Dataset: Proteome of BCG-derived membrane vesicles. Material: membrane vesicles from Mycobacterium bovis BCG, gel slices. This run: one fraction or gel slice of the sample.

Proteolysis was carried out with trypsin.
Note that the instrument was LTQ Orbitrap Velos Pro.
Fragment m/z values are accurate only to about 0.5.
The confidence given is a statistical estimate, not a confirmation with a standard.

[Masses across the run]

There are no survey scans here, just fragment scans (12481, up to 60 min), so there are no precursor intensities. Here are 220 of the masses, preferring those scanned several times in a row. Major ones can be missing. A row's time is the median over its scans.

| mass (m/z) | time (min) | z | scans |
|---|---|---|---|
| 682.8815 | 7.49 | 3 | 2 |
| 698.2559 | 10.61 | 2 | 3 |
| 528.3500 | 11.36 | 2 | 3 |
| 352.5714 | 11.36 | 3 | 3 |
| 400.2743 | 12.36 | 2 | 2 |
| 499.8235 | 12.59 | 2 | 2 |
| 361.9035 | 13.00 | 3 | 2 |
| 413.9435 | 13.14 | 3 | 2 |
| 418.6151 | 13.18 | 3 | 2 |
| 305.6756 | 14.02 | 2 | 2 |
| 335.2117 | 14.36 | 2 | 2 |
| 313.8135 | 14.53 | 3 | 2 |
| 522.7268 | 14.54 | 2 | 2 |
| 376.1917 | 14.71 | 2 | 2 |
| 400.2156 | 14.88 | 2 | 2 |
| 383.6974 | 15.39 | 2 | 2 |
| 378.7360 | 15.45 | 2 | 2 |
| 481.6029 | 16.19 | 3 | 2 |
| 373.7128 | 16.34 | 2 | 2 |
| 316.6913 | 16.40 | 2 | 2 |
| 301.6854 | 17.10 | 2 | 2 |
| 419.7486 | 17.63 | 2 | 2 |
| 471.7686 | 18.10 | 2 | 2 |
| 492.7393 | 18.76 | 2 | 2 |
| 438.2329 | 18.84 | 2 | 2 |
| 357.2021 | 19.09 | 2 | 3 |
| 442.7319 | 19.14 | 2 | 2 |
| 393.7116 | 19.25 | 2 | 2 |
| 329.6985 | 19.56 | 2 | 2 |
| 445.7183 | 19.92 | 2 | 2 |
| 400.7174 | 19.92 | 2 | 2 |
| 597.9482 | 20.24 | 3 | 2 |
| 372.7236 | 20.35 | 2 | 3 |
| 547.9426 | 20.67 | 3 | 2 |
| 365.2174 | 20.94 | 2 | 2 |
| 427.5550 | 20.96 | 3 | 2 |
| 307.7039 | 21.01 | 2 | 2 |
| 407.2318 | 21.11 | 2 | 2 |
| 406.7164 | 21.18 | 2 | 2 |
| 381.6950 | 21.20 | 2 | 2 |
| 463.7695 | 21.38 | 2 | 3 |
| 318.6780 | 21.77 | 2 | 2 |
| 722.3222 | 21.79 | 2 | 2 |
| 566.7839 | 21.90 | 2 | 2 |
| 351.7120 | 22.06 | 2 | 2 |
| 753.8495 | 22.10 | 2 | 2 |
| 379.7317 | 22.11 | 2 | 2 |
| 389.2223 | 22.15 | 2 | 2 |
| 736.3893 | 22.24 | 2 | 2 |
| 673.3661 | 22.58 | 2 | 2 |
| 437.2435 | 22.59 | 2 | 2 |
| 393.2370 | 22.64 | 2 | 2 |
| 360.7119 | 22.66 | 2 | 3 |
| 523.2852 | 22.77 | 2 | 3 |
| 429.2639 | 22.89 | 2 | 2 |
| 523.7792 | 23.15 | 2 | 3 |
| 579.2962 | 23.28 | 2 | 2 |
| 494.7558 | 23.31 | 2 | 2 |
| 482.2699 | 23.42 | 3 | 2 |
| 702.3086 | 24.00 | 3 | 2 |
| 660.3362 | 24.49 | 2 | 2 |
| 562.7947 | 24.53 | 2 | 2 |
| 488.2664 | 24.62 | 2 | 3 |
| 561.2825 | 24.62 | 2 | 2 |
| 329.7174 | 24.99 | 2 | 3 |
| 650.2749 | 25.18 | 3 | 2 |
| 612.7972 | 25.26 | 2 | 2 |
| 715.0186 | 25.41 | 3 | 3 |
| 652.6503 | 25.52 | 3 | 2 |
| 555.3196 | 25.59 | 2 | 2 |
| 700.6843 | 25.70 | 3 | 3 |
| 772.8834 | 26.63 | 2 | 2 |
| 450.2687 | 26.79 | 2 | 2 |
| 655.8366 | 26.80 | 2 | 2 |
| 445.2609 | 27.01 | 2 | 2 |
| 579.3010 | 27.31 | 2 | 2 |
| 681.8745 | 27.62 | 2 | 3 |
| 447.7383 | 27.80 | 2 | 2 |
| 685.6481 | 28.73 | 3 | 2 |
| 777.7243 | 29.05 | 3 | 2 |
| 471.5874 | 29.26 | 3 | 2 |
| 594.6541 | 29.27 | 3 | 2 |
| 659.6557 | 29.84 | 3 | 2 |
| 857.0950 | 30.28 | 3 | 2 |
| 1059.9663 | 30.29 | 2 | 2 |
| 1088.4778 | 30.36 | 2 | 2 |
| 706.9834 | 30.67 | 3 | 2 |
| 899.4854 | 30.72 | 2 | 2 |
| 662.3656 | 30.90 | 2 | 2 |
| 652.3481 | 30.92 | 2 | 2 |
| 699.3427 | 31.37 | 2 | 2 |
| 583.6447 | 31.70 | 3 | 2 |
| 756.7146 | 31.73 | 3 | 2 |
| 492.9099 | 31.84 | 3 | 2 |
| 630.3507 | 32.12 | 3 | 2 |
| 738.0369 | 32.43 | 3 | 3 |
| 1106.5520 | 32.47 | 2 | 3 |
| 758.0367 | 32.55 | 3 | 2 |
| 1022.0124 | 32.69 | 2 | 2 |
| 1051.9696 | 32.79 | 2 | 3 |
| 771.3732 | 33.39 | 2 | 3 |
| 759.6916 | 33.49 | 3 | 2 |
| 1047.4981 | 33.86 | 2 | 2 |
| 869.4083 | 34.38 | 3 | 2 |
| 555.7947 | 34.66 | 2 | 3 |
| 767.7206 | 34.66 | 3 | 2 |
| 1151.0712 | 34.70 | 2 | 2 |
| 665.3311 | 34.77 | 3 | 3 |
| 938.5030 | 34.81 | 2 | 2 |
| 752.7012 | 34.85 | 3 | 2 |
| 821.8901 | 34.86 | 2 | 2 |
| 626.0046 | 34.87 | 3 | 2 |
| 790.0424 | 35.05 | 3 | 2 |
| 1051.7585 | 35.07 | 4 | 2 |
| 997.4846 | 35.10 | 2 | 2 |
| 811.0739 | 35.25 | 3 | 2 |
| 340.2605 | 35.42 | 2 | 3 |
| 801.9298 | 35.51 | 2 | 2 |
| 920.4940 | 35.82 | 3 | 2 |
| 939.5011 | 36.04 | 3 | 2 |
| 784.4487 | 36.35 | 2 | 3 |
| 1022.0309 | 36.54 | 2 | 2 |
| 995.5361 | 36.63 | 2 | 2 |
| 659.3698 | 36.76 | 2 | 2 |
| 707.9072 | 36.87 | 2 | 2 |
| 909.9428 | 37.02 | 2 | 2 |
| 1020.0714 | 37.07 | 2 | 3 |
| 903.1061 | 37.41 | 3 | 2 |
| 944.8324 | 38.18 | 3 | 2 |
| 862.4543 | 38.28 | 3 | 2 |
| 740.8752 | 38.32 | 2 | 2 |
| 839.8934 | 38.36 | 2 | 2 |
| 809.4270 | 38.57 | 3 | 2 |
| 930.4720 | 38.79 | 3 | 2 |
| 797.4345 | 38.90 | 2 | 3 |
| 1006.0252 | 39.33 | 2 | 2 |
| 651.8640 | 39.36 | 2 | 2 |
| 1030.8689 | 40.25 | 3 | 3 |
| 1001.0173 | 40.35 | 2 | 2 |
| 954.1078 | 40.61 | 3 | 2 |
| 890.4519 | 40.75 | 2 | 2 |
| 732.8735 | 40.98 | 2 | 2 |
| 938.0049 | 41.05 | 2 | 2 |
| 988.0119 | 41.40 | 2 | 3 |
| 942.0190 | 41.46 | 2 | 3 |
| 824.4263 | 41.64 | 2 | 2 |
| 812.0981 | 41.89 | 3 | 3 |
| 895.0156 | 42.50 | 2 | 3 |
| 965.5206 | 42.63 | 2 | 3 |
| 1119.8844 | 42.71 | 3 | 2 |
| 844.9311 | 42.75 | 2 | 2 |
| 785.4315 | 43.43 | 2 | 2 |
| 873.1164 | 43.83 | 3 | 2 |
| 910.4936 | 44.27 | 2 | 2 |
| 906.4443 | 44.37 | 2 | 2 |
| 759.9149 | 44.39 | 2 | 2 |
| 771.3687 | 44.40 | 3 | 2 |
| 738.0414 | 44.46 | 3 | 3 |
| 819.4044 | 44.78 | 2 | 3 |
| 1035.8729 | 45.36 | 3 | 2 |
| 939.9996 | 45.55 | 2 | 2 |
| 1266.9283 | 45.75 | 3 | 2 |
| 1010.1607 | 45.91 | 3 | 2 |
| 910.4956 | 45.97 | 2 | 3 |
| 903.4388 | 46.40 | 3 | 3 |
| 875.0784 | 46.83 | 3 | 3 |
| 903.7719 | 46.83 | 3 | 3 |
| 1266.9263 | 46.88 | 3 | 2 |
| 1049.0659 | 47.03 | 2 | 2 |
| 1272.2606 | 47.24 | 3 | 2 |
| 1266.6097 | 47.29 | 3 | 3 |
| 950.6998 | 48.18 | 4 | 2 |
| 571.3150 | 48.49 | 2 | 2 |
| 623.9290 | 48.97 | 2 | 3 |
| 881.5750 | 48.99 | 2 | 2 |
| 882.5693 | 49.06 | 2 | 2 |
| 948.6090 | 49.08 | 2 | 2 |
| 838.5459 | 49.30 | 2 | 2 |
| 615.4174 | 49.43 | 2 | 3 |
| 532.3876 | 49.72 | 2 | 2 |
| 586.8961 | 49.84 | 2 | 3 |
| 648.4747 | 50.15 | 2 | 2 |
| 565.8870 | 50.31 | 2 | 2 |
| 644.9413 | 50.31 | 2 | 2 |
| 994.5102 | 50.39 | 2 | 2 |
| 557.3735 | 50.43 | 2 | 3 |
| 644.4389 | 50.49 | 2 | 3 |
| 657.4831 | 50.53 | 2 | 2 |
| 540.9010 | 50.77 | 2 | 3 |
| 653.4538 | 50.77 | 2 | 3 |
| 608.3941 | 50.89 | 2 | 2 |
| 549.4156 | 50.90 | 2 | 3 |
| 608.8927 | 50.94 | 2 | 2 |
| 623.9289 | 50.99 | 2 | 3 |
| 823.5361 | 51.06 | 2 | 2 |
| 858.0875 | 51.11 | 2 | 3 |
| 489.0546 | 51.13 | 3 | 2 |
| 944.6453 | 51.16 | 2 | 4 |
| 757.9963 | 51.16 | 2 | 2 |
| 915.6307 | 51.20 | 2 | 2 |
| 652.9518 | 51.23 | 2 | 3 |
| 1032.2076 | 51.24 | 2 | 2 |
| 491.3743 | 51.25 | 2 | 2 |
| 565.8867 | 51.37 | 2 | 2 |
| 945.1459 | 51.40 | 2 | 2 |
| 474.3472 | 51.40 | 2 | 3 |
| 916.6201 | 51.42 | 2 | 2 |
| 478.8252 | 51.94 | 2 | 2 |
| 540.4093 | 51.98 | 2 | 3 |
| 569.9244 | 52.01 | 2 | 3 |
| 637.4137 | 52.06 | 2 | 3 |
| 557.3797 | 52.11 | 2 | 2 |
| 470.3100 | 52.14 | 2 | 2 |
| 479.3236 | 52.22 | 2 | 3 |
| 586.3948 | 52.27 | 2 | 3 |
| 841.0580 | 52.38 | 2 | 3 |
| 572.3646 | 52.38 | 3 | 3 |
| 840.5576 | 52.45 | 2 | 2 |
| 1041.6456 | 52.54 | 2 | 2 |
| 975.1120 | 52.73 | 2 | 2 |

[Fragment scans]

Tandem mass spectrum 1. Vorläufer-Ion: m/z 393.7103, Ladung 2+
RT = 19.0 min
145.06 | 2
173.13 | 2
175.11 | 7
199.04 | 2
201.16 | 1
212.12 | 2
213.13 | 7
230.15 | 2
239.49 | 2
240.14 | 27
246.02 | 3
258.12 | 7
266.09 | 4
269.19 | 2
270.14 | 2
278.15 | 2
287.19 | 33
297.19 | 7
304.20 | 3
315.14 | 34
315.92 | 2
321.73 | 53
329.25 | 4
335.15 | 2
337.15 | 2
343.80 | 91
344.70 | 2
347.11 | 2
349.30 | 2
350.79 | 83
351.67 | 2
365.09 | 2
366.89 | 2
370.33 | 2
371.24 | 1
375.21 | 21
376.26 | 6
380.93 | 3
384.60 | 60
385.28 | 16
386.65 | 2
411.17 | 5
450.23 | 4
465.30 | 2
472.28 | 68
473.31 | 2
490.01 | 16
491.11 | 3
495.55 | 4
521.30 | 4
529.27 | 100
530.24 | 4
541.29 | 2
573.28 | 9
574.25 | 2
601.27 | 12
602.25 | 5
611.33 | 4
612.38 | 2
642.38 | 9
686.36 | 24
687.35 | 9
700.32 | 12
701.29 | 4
Hits:
1. GSIGPEAR, probability 99%
From: UPF0603 protein Rv2345 (Rv2345, P9WFJ5)
Fragment matches: 529.27 y5 | 472.28 y4 | 384.60 p-18^2+ | 321.73 y6^2+ | 315.14 b4 | 240.14 b3-18 | 375.21 y3 | 642.38 y6 | 297.19 b4-18 | 258.12 b3 | 175.11 y1 | 376.26 y3 iso1 | 530.24 y5 iso1 | 246.02 y2 | 473.31 y4 iso1

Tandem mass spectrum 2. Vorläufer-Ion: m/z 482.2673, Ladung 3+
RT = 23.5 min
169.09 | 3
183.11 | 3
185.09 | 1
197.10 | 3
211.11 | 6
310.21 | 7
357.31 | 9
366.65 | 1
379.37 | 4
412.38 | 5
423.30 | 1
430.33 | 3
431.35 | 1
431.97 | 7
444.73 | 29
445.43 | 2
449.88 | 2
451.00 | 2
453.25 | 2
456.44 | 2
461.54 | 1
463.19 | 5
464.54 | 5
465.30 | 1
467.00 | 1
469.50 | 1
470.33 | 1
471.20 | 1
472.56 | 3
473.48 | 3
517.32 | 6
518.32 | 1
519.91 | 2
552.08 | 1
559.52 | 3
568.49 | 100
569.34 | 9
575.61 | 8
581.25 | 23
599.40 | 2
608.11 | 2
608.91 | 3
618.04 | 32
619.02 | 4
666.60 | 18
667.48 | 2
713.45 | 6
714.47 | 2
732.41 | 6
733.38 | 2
Hits:
1. LPVPSTHPVSPGTR, probability 99%
From: Serine/threonine-protein kinase PknE (pknE, P9WI77)
Fragment matches: 568.49 y11^2+ | 618.04 y12^2+ | 444.73 y13^3+ | 666.60 y13^2+ | 357.31 y7^2+ | 310.21 b3 | 517.32 y5 | 732.41 b7 | 211.11 b2 | 713.45 y7 | 183.11 a2 | 430.33 y4 | 519.91 y10^2+ | 733.38 b7 iso1 | 518.32 y5 iso1 | 431.35 y4 iso1

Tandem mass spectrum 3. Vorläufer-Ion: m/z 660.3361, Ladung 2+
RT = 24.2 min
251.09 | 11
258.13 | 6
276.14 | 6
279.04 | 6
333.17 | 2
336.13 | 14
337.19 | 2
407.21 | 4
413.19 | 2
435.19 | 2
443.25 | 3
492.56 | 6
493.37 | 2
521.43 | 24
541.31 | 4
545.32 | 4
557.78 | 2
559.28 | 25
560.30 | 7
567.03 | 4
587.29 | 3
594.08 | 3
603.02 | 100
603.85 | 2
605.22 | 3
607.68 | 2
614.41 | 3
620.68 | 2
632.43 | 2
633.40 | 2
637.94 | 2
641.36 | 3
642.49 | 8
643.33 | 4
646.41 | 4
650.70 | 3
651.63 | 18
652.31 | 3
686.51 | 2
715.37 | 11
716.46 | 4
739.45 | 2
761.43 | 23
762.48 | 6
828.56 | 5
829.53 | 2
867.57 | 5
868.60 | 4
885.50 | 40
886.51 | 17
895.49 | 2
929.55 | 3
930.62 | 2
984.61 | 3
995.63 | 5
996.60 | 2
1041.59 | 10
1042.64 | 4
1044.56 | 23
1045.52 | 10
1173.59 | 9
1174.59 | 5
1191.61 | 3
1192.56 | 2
Hits:
1. DYGVGLRPGEEK, probability 99%
From: Sensor histidine kinase MtrB (mtrB, P9WGK8)
Fragment matches: 603.02 y11^2+ | 885.50 y8 | 559.28 y5 | 521.43 y10^2+ | 761.43 b7 | 1044.56 b10 | 651.63 p-18^2+ | 886.51 y8 iso1 | 336.13 b3 | 251.09 a2 | 715.37 y6 | 1041.59 y10 | 1045.52 b10 iso1 | 1173.59 b11 | 560.30 y5 iso1 | 762.48 b7 iso1 | 258.13 y2-18 | 279.04 b2 | 276.14 y2 | 1174.59 b11 iso1 | 828.56 y7 | 867.57 y8-18 | 1042.64 y10 iso1 | 541.31 y5-18 | 716.46 y6 iso1 | 407.21 a4 | 443.25 y8^2+ | 984.61 y9 | 587.29 b6-18 | 605.22 b6 | 829.53 y7 iso1 | 435.19 b4

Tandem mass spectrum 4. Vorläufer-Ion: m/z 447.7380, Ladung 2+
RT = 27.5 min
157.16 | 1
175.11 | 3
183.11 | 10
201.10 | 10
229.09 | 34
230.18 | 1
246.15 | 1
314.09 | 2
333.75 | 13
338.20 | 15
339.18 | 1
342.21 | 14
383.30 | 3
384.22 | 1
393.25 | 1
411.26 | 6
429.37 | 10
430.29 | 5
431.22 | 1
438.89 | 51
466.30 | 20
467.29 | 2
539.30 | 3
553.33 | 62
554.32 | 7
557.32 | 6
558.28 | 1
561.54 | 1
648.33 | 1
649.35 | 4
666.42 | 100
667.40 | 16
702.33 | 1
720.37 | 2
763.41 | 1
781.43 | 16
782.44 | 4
Hits:
1. LDLSQYR, probability 99%
From: ATP synthase subunit alpha (atpA, P9WPU7)
Fragment matches: 666.42 y5 | 553.33 y4 | 438.89 p-18^2+ | 229.09 b2 | 466.30 y3 | 667.40 y5 iso1 | 781.43 y6 | 338.20 y2 | 342.21 b3 | 333.75 y5^2+ | 201.10 a2 | 429.37 b4 | 554.32 y4 iso1 | 411.26 b4-18 | 557.32 b5 | 782.44 y6 iso1 | 649.35 y5-17 | 175.11 y1 | 539.30 b5-18 | 314.09 a3 | 720.37 b6 | 467.29 y3 iso1 | 763.41 y6-18 | 702.33 b6-18 | 558.28 b5 iso1

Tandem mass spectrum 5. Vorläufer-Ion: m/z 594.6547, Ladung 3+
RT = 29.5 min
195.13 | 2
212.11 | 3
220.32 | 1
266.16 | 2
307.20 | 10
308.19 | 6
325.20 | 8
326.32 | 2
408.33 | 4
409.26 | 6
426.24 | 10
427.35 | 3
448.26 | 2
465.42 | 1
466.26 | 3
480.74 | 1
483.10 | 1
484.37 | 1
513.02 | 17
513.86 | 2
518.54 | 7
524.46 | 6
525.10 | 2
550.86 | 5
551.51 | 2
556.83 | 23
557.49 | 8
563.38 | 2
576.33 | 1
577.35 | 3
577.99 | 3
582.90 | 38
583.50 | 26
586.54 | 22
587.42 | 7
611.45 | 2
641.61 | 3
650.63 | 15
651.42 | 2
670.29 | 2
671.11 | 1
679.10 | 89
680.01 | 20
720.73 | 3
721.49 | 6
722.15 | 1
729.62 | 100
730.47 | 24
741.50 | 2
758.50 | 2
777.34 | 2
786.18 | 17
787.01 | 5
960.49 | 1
Hits:
1. NPLTGQFPAAYPRPPR, probability 90%
From: Hydrolase (cocE_1, A0A045ISS9)
Fragment matches: 729.62 y13^2+ | 679.10 y12^2+ | 556.83 y15^3+ | 586.54 y10^2+ | 513.02 y9^2+ | 786.18 y14^2+ | 650.63 y11^2+ | 426.24 b4 | 307.20 b3-18 | 325.20 b3 | 409.26 b4-17 | 524.46 y14^3+ | 408.33 b4-18 | 466.26 b5-17 | 427.35 b4 iso1 | 212.11 b2 | 611.45 b6 | 758.50 b7

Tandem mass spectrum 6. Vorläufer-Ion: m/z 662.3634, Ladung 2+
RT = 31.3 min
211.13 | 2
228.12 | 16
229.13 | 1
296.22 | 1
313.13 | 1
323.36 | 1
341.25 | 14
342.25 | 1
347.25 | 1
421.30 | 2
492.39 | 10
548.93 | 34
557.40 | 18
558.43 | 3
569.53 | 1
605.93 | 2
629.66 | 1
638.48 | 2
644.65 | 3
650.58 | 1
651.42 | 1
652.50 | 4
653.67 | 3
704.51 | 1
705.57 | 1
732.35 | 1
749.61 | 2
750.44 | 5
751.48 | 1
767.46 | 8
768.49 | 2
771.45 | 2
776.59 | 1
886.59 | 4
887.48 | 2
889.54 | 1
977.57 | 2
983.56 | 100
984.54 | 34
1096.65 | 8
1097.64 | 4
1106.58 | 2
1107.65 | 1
Hits:
1. LNLPDDVPIEAK, probability 99%
From: Protein translocase subunit SecA 1 (secA1, P9WGP5)
Fragment matches: 983.56 y9 | 548.93 y10^2+ | 984.54 y9 iso1 | 557.40 y5 | 228.12 b2 | 341.25 b3 | 492.39 y9^2+ | 1096.65 y10 | 767.46 b7 | 750.44 b7-17 | 1097.64 y10 iso1 | 886.59 y8 | 558.43 y5 iso1 | 211.13 b2-17 | 771.45 y7 | 768.49 b7 iso1 | 887.48 y8 iso1 | 1106.58 b10 | 977.57 b9 | 751.48 b7-17 iso1 | 347.25 y3 | 1107.65 b10 iso1

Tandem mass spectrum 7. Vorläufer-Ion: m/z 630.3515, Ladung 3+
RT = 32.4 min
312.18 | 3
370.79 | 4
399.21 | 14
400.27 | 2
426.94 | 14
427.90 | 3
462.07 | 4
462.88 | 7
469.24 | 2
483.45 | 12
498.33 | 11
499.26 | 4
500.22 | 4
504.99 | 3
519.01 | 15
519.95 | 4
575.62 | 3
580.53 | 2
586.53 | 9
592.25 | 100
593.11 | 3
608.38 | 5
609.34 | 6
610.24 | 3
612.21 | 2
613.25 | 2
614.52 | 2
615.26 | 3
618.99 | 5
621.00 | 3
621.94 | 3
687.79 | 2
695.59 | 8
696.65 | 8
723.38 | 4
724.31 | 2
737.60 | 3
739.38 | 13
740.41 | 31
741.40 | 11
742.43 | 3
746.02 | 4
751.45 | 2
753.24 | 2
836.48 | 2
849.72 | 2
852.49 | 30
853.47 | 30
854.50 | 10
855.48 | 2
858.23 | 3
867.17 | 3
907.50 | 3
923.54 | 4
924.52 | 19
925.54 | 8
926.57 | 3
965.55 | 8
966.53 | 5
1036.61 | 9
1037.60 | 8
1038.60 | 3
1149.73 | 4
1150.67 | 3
Hits:
1. DLRDPAALIAINQVSHR, probability 99%
From: Phthiocerol dimycocerosate exporter MmpL7 (mmpL7, P9WJU7)
Fragment matches: 592.25 y16^3+ | 740.41 y6 | 853.47 y7 | 852.49 b8 | 924.52 y8 | 519.01 b10^2+ | 426.94 b8^2+ | 399.21 y3 | 739.38 b7 | 483.45 b9^2+ | 498.33 y4 | 741.40 y6 iso1 | 854.50 y7 iso1 | 1036.61 b10 | 965.55 b9 | 696.65 b13^2+ | 695.59 y13^2+ | 925.54 y8 iso1 | 462.88 y8^2+ | 609.34 y5-17 | 608.38 y5-18 | 966.53 b9 iso1 | 1149.73 b11 | 500.22 b4 | 746.02 b14^2+ | 499.26 y4 iso1 | 723.38 y6-17 | 907.50 y8-17 | 610.24 y5-17 iso1 | 312.18 y2 | 400.27 y3 iso1 | 836.48 y7-17 | 724.31 y6-17 iso1

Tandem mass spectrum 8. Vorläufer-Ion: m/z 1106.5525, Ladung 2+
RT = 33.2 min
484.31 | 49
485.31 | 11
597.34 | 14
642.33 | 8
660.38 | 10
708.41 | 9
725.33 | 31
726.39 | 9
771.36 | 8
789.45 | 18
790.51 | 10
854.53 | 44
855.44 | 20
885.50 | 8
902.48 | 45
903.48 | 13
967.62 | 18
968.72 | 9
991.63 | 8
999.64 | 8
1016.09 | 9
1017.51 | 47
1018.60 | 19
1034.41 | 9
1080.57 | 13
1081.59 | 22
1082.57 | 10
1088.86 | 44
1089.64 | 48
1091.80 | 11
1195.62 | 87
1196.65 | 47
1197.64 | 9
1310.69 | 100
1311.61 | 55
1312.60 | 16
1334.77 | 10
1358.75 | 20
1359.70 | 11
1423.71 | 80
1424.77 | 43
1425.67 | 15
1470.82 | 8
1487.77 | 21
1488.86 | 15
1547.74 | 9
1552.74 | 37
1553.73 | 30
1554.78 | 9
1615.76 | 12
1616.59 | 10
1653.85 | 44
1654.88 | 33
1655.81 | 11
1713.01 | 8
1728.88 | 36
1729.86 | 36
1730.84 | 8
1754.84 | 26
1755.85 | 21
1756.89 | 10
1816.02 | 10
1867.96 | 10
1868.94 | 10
Hits:
1. SKELTTEIDNNIEQISSYK, probability 99%
From: Keratin, type I cytoskeletal 10 (KRT10, P13645, Homo sapiens) (or a close relative), a common contaminant
Fragment matches: 1310.69 y11 | 1195.62 y10 | 1423.71 y12 | 1311.61 y11 iso1 | 484.31 y4 | 1196.65 y10 iso1 | 1017.51 b9 | 902.48 b8 | 1653.85 y14 | 854.53 y7 | 1424.77 y12 iso1 | 1552.74 y13 | 1728.88 b15 | 1729.86 b15 iso1 | 1654.88 y14 iso1 | 725.33 y6 | 1553.73 y13 iso1 | 1754.84 y15 | 1081.59 y9 | 1487.77 b13 | 1755.85 y15 iso1 | 855.44 y7 iso1 | 1358.75 b12 | 1018.60 b9 iso1 | 789.45 b7 | 967.62 y8 | 1488.86 b13 iso1 | 597.34 y5 | 903.48 b8 iso1 | 1615.76 b14 | 485.31 y4 iso1 | 1359.70 b12 iso1 | 790.51 b7 iso1 | 660.38 b6 | 1082.57 y9 iso1 | 1816.02 b16 | 1868.94 y16 iso1 | 1616.59 b14 iso1 | 1867.96 y16 | 968.72 y8 iso1 | 726.39 y6 iso1 | 708.41 y6-17 | 771.36 b7-18 | 1470.82 b13-17 | 885.50 b8-17 | 999.64 b9-18 | 642.33 b6-18

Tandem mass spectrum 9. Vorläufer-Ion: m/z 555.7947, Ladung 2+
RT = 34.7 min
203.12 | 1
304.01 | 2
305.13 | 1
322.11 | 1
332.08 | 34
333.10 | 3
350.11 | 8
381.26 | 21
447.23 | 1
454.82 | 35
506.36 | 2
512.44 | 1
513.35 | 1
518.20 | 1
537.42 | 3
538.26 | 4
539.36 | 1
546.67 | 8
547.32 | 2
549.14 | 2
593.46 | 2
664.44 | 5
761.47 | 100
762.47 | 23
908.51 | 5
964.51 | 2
Hits:
1. DSFPASFIVK, probability 99%
From: Cell division protein FtsX (ftsX, P9WG19)
Fragment matches: 761.47 y7 | 454.82 y8^2+ | 332.08 b3-18 | 762.47 y7 iso1 | 381.26 y7^2+ | 546.67 p-18^2+ | 350.11 b3 | 908.51 y8 | 664.44 y6 | 964.51 b9 | 506.36 y4 | 203.12 b2 | 447.23 b4

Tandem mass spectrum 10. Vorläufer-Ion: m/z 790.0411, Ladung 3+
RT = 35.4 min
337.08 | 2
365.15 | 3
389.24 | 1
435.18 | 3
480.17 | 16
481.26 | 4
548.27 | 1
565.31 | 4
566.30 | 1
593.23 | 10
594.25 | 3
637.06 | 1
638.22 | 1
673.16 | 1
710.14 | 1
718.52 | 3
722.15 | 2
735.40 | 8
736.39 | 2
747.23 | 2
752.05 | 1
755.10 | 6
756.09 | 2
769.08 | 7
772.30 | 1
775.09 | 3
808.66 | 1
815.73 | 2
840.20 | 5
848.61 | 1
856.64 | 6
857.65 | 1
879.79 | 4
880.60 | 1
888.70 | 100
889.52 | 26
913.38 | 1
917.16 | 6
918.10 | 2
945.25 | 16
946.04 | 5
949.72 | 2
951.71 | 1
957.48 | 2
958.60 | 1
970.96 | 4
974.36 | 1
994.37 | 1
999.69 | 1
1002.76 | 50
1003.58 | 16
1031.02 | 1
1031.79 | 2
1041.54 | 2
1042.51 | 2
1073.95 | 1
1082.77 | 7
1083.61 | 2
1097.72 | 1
Hits:
1. [+57.0215]-FC[+57.0215]DLPGIM[+15.9949]QHFTIPASAFDK, probability 80%
2. something else, probability 20%
From: Glutamine synthetase (glnA1, P9WN39), if the peptide is right
Fragment matches: 888.70 y16^2+ | 1002.76 y18^2+ | 945.25 y17^2+ or b16^2+ | 480.17 b3 or y4 | 593.23 b4 | 735.40 y7 | 1082.77 y19^2+ | 755.10 y13^2+ | 840.20 y15^2+ | 365.15 b2 | 594.25 b4 iso1 | 736.39 y7 iso1

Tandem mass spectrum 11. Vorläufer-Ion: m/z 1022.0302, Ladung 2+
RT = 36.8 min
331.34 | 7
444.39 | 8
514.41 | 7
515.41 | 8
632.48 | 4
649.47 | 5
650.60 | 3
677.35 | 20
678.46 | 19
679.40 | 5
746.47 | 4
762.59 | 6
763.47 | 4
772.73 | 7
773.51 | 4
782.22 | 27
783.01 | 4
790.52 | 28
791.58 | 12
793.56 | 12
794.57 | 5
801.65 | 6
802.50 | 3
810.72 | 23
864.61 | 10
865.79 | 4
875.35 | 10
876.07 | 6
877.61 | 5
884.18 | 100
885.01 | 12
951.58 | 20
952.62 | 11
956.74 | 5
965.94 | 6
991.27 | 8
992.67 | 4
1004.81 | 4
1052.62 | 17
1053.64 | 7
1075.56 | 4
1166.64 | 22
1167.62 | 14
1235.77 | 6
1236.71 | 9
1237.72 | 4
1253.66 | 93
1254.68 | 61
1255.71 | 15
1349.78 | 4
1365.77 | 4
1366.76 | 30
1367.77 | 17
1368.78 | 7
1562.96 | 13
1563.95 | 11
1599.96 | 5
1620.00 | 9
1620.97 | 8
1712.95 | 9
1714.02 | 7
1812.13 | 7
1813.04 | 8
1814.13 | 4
Hits:
1. IYFGPVISNTSADYAIVGR, probability 99%
From: UPF0182 protein Rv3193c (Rv3193c, P9WFL3)
Fragment matches: 884.18 y17^2+ | 1253.66 y12 | 1254.68 y12 iso1 | 1366.76 y13 | 790.52 b7 | 782.22 y15^2+ | 810.72 y16^2+ | 1166.64 y11 | 677.35 b6 | 951.58 y9 | 678.46 y6 | 1052.62 y10 | 1367.77 y13 iso1 | 1167.62 y11 iso1 | 1562.96 y15 | 791.58 b7 iso1 | 793.56 y7 | 1563.95 y15 iso1 | 952.62 y9 iso1 | 864.61 y8 | 1236.71 y12-17 | 1712.95 b16 | 1620.00 y16 | 1813.04 b17 iso1 | 444.39 y4 | 515.41 y5 | 1620.97 y16 iso1 | 331.34 y3 | 1053.64 y10 iso1 | 1714.02 b16 iso1 | 1812.13 b17 | 762.59 a7 | 801.65 y16-18^2+ | 1235.77 y12-18 | 794.57 y7 iso1 | 1599.96 b15 | 679.40 y6 iso1 | 877.61 b8 | 956.74 y18-18^2+ | 649.47 a6 | 1075.56 b10-17 | 865.79 y8 iso1 | 1365.77 b13 | 1349.78 y13-17 | 1237.72 y12-17 iso1

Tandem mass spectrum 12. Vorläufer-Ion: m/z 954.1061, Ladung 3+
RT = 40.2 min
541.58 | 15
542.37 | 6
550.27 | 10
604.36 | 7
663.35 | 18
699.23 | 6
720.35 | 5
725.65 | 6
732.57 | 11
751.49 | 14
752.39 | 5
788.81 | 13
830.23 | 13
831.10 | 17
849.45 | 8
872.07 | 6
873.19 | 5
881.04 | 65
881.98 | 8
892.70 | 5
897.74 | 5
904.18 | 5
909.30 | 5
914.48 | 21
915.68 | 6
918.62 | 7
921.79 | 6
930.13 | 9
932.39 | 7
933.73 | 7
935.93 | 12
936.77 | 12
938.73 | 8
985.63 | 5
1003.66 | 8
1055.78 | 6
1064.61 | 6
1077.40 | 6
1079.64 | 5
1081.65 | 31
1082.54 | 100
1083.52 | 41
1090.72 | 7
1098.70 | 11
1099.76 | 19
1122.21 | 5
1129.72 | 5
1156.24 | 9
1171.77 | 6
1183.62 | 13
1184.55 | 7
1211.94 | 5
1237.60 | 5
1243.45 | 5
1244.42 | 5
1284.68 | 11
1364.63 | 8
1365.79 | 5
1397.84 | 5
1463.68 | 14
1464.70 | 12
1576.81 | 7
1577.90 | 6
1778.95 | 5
Hits:
1. DAEAYLGEDITDAVITTPAYFN[+0.9840]DAQR, probability 50%
2. DAEAYLGEDITDAVITTPAYFNDAQ[+0.9840]R, probability 45%
Positional isomers that this scan does not fully resolve.
From: Chaperone protein DnaK (dnaK, P9WMJ9)
Fragment matches (first sequence): 1082.54 y9 | 881.04 b17-18^2+ | 1083.52 y9 iso1 | 914.48 y7 | 1099.76 y20^2+ | 663.35 b6 | 1463.68 b14 | 751.49 y6 | 788.81 b15^2+ | 1183.62 y10 | 1464.70 b14 iso1 | 732.57 b14^2+ | 1284.68 y11 | 550.27 b5 | 1156.24 y21^2+ | 938.73 b18^2+ | 849.45 b8 | 1364.63 b13 | 1184.55 y10 iso1 | 1576.81 b15 | 604.36 y5 | 1077.40 b10 | 1064.61 y9-18 | 1055.78 b20^2+ | 1577.90 b15 iso1 | 1237.60 y22^2+ | 1397.84 y12 | 1365.79 b13 iso1 | 1778.95 b17 | 985.63 y8 | 752.39 y6 iso1 | 892.70 y16^2+ | 720.35 b7

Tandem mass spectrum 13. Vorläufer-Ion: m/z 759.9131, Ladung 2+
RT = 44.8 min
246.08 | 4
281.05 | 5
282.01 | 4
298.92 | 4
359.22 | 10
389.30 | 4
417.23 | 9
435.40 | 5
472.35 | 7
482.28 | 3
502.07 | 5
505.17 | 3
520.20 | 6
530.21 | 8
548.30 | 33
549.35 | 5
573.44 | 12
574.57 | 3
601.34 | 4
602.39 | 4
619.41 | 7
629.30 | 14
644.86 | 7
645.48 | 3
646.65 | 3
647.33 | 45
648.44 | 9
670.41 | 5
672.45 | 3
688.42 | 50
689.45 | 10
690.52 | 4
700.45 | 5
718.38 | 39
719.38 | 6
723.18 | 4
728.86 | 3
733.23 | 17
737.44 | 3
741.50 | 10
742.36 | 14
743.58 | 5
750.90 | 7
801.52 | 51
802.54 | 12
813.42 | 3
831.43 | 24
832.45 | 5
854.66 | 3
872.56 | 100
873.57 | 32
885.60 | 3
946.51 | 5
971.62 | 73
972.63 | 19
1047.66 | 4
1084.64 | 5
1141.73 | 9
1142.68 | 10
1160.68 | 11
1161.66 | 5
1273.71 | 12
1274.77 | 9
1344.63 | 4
Hits:
1. N[+0.9840]DFGLVAIDTLLAR, probability 99%
From: ESX-3 secretion system protein EccA3 (eccA3, P9WPI3)
Fragment matches: 872.56 y8 | 971.62 y9 | 801.52 y7 | 688.42 y6 | 647.33 b6 | 718.38 b7 | 548.30 b5 | 873.57 y8 iso1 | 831.43 b8 | 972.63 y9 iso1 | 629.30 b6-18 | 802.54 y7 iso1 | 1273.71 b12 | 573.44 y5 | 1160.68 b11 | 359.22 y3 | 689.45 y6 iso1 | 1142.68 b11-18 | 1141.73 y11 | 1274.77 b12 iso1 | 648.44 b6 iso1 | 417.23 b4-18 | 530.21 b5-18 | 619.41 a6 | 750.90 p-18^2+ | 472.35 y4 | 719.38 b7 iso1 | 520.20 a5 | 1084.64 y10 | 832.45 b8 iso1 | 700.45 b7-18 | 946.51 b9 | 670.41 y6-18 | 549.35 b5 iso1 | 1161.66 b11 iso1 | 1344.63 b13 | 1047.66 b10 | 246.08 y2 | 574.57 y5 iso1 | 813.42 b8-18 | 854.66 y8-18

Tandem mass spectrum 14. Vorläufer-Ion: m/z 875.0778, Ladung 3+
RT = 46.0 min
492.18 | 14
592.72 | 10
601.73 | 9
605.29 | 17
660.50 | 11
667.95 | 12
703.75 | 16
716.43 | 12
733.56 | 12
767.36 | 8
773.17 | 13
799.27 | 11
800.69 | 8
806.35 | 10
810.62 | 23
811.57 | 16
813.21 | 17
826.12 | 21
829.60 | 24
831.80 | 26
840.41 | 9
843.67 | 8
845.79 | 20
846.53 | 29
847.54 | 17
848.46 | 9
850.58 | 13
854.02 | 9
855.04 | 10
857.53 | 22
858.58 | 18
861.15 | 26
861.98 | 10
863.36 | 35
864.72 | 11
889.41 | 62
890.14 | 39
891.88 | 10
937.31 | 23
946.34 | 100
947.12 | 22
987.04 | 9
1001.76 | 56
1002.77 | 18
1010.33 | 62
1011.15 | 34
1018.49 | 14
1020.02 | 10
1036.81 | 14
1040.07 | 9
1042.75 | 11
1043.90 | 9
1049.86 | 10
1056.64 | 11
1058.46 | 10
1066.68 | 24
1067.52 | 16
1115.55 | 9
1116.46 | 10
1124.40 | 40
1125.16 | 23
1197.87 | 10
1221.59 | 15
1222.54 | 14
Hits:
1. GGDFDLQLGTDVAIGYASHDTDTVR, probability 99%
From: Type 1 encapsulin shell protein (enc, I6WZG6)
Fragment matches: 946.34 y18^2+ | 1010.33 y19^2+ | 889.41 y17^2+ | 1001.76 y9 | 1124.40 y21^2+ | 846.53 b8 | 861.15 y16^2+ | 1066.68 y20^2+ | 810.62 y15^2+ | 1002.77 y9 iso1 | 605.29 b6 | 703.75 y13^2+ | 1221.59 y11 | 492.18 b5 | 1222.54 y11 iso1 | 733.56 b7 | 716.43 b7-17 | 1197.87 y22^2+ | 843.67 y7

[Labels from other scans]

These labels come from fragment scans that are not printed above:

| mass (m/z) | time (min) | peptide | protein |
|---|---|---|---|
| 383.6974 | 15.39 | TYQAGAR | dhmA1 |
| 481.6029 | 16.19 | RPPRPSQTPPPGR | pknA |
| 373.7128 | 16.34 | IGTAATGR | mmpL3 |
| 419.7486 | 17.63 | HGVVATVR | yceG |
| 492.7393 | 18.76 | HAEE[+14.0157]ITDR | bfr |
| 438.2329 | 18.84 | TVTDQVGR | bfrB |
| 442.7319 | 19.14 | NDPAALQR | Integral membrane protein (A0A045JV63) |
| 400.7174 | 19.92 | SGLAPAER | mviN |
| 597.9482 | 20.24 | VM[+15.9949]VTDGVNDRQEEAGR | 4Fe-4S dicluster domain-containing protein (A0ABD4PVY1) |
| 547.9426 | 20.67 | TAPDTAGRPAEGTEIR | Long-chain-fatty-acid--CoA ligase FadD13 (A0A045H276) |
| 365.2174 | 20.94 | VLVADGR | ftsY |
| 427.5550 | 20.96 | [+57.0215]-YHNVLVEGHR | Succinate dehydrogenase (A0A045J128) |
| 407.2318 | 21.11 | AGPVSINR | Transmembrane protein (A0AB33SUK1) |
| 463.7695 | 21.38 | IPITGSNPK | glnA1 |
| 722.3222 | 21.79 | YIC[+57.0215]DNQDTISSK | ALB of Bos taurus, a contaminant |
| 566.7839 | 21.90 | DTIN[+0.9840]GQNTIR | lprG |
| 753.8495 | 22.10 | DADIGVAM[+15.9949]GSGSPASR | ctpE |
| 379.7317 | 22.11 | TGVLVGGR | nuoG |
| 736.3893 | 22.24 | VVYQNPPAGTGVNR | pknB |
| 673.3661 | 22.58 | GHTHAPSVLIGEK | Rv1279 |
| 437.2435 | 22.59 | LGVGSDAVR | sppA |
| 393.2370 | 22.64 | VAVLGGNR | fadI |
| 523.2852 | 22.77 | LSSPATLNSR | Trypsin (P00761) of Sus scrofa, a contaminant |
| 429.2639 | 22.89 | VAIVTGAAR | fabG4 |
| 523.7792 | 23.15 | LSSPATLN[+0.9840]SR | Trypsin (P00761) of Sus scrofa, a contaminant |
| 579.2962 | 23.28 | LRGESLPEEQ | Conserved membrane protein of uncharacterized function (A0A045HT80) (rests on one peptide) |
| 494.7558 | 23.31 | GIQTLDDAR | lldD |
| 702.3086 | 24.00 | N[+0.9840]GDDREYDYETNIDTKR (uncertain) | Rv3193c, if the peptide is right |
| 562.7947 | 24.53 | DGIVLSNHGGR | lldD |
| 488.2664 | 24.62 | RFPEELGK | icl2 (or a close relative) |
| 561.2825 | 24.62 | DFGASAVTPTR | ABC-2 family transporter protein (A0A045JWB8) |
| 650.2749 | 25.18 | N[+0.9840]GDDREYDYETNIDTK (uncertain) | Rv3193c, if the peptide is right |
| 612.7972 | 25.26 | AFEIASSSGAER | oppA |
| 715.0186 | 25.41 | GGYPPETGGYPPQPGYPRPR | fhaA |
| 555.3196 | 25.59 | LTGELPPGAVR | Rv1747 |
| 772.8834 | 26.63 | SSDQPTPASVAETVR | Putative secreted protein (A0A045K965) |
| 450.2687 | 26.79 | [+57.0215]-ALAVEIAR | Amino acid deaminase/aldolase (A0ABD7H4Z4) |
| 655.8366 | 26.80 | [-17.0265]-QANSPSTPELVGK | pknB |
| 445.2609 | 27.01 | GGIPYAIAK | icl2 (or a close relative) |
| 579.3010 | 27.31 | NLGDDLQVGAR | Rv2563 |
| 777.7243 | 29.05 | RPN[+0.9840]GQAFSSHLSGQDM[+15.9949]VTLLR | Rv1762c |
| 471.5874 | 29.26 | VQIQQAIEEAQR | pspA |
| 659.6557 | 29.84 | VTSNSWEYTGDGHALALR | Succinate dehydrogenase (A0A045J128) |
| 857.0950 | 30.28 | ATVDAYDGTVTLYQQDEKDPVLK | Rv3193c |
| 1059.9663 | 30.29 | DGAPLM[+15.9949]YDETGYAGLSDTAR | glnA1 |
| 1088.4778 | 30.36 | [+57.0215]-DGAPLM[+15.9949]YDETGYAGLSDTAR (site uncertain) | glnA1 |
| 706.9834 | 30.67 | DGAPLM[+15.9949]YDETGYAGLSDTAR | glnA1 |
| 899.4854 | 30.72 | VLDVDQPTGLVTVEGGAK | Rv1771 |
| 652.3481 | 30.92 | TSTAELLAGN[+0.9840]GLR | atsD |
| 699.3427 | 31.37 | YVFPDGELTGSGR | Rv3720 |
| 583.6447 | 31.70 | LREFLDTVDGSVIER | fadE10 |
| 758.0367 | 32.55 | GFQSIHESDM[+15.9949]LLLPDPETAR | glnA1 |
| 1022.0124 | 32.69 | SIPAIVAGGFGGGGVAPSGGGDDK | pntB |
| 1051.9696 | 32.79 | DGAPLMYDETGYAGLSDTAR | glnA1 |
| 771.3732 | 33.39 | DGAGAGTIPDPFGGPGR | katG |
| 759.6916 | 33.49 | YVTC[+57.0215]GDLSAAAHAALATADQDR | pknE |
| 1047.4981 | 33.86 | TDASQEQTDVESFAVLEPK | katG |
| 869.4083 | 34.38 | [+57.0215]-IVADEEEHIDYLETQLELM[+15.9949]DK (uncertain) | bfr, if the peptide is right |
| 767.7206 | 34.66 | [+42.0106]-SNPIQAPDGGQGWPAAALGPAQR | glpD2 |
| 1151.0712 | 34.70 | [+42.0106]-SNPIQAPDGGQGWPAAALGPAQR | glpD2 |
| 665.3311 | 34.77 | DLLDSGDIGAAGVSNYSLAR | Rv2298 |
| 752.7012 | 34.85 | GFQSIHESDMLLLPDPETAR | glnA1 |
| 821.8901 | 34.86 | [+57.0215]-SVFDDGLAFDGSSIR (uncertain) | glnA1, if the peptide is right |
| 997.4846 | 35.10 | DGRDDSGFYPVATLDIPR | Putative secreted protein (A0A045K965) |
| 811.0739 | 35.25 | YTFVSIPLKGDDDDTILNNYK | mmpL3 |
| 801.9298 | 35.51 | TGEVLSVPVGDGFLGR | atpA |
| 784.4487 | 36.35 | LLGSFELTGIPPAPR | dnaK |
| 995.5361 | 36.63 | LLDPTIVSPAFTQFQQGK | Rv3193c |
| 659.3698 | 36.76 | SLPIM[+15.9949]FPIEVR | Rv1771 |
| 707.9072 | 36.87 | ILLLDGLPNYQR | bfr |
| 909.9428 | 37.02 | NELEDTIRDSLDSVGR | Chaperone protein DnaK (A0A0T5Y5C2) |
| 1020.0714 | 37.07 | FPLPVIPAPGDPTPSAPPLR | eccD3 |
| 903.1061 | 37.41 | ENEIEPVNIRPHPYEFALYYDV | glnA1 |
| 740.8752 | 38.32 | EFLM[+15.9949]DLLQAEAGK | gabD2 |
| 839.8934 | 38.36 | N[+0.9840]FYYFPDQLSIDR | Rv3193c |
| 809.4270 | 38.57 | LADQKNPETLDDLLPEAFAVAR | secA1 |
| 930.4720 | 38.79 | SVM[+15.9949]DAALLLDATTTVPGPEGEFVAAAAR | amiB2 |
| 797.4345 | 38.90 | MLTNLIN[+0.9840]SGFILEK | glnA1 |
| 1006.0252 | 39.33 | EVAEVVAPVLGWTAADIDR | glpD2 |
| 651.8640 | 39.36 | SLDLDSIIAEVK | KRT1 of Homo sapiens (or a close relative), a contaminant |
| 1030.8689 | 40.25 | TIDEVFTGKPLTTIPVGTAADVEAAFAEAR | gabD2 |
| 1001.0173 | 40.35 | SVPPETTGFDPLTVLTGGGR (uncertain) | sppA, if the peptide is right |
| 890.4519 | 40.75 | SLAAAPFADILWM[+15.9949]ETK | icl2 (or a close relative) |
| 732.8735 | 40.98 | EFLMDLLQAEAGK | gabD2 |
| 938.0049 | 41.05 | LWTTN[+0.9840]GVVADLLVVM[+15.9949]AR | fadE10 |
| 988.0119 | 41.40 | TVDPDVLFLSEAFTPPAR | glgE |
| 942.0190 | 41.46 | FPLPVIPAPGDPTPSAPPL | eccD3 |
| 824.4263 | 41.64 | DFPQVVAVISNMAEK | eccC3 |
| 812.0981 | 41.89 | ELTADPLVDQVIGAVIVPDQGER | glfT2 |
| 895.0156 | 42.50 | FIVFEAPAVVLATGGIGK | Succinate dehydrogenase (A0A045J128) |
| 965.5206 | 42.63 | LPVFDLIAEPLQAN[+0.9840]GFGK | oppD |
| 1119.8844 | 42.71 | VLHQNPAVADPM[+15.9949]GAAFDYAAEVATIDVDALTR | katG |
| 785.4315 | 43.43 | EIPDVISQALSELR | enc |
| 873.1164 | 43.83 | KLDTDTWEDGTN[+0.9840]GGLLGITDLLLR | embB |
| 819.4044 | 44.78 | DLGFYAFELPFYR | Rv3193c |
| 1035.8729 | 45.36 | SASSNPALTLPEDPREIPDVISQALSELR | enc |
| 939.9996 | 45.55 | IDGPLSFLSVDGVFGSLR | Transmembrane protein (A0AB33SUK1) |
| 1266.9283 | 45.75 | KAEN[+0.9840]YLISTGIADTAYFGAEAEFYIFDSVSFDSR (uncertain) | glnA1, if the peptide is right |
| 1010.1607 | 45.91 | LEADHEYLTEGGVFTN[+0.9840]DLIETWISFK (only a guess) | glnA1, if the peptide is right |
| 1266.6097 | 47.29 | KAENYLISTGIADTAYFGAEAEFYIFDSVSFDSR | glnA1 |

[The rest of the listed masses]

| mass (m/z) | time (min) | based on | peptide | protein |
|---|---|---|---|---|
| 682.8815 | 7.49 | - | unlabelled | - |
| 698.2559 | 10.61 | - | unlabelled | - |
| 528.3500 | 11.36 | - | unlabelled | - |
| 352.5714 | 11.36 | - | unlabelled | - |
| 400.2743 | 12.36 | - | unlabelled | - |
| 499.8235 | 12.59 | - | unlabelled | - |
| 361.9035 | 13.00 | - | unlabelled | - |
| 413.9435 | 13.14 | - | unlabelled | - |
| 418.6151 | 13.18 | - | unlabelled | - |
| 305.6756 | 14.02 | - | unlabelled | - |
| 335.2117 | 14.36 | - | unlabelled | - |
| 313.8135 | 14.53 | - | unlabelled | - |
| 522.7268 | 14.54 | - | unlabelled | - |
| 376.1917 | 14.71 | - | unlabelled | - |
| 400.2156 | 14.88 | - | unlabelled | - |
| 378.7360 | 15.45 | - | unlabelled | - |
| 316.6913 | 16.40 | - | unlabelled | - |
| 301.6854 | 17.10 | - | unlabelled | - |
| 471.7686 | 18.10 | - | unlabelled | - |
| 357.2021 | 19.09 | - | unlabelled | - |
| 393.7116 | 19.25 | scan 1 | GSIGPEAR | Rv2345 |
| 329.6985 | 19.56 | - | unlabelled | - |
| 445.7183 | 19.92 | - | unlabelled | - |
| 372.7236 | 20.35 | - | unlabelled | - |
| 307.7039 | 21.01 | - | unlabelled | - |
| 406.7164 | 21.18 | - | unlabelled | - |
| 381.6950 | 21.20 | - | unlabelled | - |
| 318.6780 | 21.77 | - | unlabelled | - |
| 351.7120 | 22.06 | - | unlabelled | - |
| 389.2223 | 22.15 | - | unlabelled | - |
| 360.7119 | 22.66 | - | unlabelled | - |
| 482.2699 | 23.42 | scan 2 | LPVPSTHPVSPGTR | pknE |
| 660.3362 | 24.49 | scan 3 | DYGVGLRPGEEK | mtrB |
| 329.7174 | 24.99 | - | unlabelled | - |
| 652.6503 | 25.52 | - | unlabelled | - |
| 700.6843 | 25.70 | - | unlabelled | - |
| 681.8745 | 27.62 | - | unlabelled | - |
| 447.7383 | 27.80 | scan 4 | LDLSQYR | atpA |
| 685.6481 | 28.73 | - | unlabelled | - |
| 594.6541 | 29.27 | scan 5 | NPLTGQFPAAYPRPPR | Hydrolase (A0A045ISS9) |
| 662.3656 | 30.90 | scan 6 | LNLPDDVPIEAK | secA1 |
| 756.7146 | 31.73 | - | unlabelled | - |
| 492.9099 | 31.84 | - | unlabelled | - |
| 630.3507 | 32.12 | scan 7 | DLRDPAALIAINQVSHR | mmpL7 |
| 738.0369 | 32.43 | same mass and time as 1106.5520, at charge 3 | SKELTTEIDNNIEQISSYK | KRT10 of Homo sapiens (or a close relative), a contaminant |
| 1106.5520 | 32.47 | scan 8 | SKELTTEIDNNIEQISSYK | KRT10 of Homo sapiens (or a close relative), a contaminant |
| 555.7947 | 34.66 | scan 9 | DSFPASFIVK | ftsX |
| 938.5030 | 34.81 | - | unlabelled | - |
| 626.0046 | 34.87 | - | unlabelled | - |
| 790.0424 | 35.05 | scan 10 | [+57.0215]-FC[+57.0215]DLPGIM[+15.9949]QHFTIPASAFDK (uncertain) | glnA1, if the peptide is right |
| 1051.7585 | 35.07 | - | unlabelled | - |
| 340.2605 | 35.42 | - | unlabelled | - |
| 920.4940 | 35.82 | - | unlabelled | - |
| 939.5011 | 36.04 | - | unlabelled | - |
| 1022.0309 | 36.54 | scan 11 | IYFGPVISNTSADYAIVGR | Rv3193c |
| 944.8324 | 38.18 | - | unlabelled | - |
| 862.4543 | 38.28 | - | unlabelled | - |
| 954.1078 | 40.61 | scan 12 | DAEAYLGEDITDAVITTPAYFN[+0.9840]DAQR (site uncertain) | dnaK |
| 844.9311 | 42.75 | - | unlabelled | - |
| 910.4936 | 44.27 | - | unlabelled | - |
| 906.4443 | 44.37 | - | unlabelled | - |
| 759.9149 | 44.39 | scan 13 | N[+0.9840]DFGLVAIDTLLAR | eccA3 |
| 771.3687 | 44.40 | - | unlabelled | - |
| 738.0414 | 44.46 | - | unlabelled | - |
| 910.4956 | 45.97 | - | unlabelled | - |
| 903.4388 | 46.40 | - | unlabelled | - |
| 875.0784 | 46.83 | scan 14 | GGDFDLQLGTDVAIGYASHDTDTVR | enc |
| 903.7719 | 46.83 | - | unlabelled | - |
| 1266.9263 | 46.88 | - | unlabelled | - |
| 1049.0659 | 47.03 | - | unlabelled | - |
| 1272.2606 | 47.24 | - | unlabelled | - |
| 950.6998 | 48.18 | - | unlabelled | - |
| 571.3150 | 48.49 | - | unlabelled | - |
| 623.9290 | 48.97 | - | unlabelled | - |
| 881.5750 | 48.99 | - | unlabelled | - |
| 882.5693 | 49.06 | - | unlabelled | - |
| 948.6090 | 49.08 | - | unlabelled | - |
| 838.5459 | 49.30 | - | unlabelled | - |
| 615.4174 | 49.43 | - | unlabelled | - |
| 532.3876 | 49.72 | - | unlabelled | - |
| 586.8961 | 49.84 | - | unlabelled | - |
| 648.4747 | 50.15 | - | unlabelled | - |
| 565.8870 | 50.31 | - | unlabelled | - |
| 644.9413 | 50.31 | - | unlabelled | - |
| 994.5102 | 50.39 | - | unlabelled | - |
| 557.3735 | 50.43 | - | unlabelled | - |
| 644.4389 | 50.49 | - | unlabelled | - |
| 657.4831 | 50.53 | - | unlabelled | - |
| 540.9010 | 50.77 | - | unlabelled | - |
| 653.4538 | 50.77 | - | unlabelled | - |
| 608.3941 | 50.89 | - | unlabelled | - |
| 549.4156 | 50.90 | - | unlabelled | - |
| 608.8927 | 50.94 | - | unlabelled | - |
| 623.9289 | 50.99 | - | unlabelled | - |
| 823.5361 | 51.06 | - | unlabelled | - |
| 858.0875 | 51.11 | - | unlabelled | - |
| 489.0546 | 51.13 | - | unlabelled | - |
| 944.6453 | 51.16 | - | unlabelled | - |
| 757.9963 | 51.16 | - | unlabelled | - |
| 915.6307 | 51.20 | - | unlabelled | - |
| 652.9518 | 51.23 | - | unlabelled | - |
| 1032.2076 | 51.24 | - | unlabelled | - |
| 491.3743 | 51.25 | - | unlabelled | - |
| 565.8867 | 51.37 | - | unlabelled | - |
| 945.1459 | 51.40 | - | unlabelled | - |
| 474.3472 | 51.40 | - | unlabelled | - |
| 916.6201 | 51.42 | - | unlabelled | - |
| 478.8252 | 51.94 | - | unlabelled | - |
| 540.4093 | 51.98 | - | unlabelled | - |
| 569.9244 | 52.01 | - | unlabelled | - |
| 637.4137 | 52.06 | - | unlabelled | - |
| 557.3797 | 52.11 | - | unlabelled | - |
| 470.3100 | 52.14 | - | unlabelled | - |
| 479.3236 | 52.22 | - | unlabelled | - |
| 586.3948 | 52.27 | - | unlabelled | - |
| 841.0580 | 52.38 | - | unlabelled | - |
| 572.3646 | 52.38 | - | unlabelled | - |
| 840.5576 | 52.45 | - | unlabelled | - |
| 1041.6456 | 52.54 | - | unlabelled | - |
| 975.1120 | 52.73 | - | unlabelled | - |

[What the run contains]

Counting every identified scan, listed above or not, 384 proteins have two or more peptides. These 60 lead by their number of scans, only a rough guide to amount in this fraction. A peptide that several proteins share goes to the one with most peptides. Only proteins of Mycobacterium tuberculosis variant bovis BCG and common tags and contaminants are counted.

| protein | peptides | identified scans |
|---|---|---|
| Glutamine synthetase (glnA1, P9WN39) | 56 | 197 |
| Albumin (ALB, P02769, Bos taurus), a common contaminant | 63 | 139 |
| UPF0182 protein Rv3193c (Rv3193c, P9WFL3) | 54 | 134 |
| ESX-3 secretion system protein EccC3 (eccC3, P9WNA9) | 66 | 113 |
| Protein translocase subunit SecA 1 (secA1, P9WGP5) | 58 | 101 |
| UPF0603 protein Rv2345 (Rv2345, P9WFJ5) | 56 | 101 |
| Succinate dehydrogenase (sdhA_1, A0A045J128) | 51 | 100 |
| Trehalose monomycolate exporter MmpL3 (mmpL3, P9WJV5) | 50 | 97 |
| Putative succinate-semialdehyde dehydrogenase [NADP(+)] 2 (gabD2, P9WNX7) | 45 | 96 |
| ATP synthase subunit alpha (atpA, P9WPU7) | 45 | 95 |
| Probable acyl-CoA dehydrogenase FadE10 (fadE10, P9WQF7) | 47 | 88 |
| Alpha-1,4-glucan:maltose-1-phosphate maltosyltransferase (glgE, P9WQ17) | 39 | 85 |
| Galactofuranosyltransferase GlfT2 (glfT2, O53585) | 34 | 82 |
| Isocitrate lyase 2 (icl2, Q8VJU4) | 48 | 81 |
| Catalase-peroxidase (katG, P9WIE5) | 39 | 80 |
| Chaperone protein DnaK (dnaK, P9WMJ9) | 46 | 77 |
| Keratin, type II cytoskeletal 1 (KRT1, P04264, Homo sapiens), a common contaminant | 43 | 71 |
| Possible arylsulfatase AtsD (Aryl-sulfate sulphohydrolase) (Arylsulphatase) (atsD, I6XVW9) | 34 | 69 |
| Glycerol-3-phosphate dehydrogenase 2 (glpD2, P9WN79) | 35 | 68 |
| Putative L-lactate dehydrogenase (lldD, P9WND5) | 31 | 67 |
| Hydrolase (cocE_1, A0A045ISS9) | 35 | 63 |
| Choline-sulfatase (betC, A0A0E7ZCA2) | 39 | 62 |
| Type 1 encapsulin shell protein (enc, I6WZG6) | 27 | 62 |
| Possible protease IV SppA (Endopeptidase IV) (Signal peptide peptidase) (sppA, P95072) | 34 | 53 |
| Serine/threonine-protein kinase PknB (pknB, P9WI81) | 33 | 53 |
| Keratin, type I cytoskeletal 10 (KRT10, P13645, Homo sapiens), a common contaminant | 34 | 49 |
| Uncharacterized GMC-type oxidoreductase Rv1279 (Rv1279, P9WMV5) | 31 | 49 |
| ESX-5 secretion system protein EccC5 (eccC5, P9WNA5) | 37 | 47 |
| Protein translocase subunit SecA 2 (secA2, P9WGP3) | 36 | 47 |
| Putative secreted protein (DSJ38_18125, A0A045K965) | 28 | 46 |
| Oligopeptide transport ATP-binding protein OppD (oppD, P9WQJ5) | 25 | 46 |
| Bacterioferritin BfrA (bfr, P9WPQ9) | 14 | 46 |
| Keratin, type I cytoskeletal 9 (KRT9, P35527, Homo sapiens), a common contaminant | 31 | 45 |
| Probable peptidoglycan biosynthesis protein MviN (mviN, P9WJK3) | 31 | 43 |
| Trypsin (P00761, Sus scrofa), a common contaminant | 10 | 42 |
| carbonic anhydrase (DSJ38_13015, A0AB73YL74) | 21 | 41 |
| Keratin, type II cytoskeletal 2 epidermal (KRT2, P35908, Homo sapiens), a common contaminant | 30 | 40 |
| Aldehyde dehydrogenase (calB, A0A0U0QLZ5) | 26 | 40 |
| Membrane protein (A4S10_00246, A0A0E8U447) | 21 | 38 |
| Cholesterol oxidase (choD, P9WMV9) | 26 | 36 |
| Probable arabinosyltransferase B (embB, P9WNL7) | 25 | 36 |
| Probable fatty acid methyltransferase Rv3720 (Rv3720, O69687) | 24 | 36 |
| ABC transporter ATP-binding/permease protein Rv1747 (Rv1747, O65934) | 25 | 35 |
| DNA translocase FtsK (ftsK, P9WNA3) | 29 | 34 |
| Probable arabinosyltransferase A (embA, P9WNL9) | 27 | 34 |
| Encapsulin nanocompartment protein Rv1762c (Rv1762c, O06797) | 12 | 34 |
| Hydrophilic compounds import ATP-binding/permease protein BacA (bacA, P9WQI9) | 25 | 33 |
| ESX-3 secretion system protein EccA3 (eccA3, P9WPI3) | 24 | 33 |
| Putative membrane-anchored protein (DSJ38_07235, A0A045IUC9) | 19 | 33 |
| 4Fe-4S dicluster domain-containing protein (J8J21_05470, A0ABD4PVY1) | 22 | 32 |
| PspA protein (pspA, P9WHP5) | 14 | 32 |
| Murein polymerase (ponA2, A0A5R1Z6W3) | 27 | 31 |
| ATP synthase subunit beta (atpD, P9WPU5) | 21 | 30 |
| FHA domain-containing protein FhaA (fhaA, P71590) | 21 | 30 |
| Probable M18 family aminopeptidase 2 (apeB, P9WHT1) | 24 | 29 |
| Heme uptake protein MmpL11 (mmpL11, P9WJT9) | 20 | 29 |
| Cation-transporting P-type ATPase B (ctpB, P9WPT9) | 20 | 28 |
| Sensor histidine kinase MtrB (mtrB, P9WGK8) | 20 | 28 |
| Adenosylhomocysteinase (ahcY, P9WGV3) | 18 | 28 |
| Alpha/beta-hydrolase family protein (A4S10_01139, A0A045IP38) | 15 | 28 |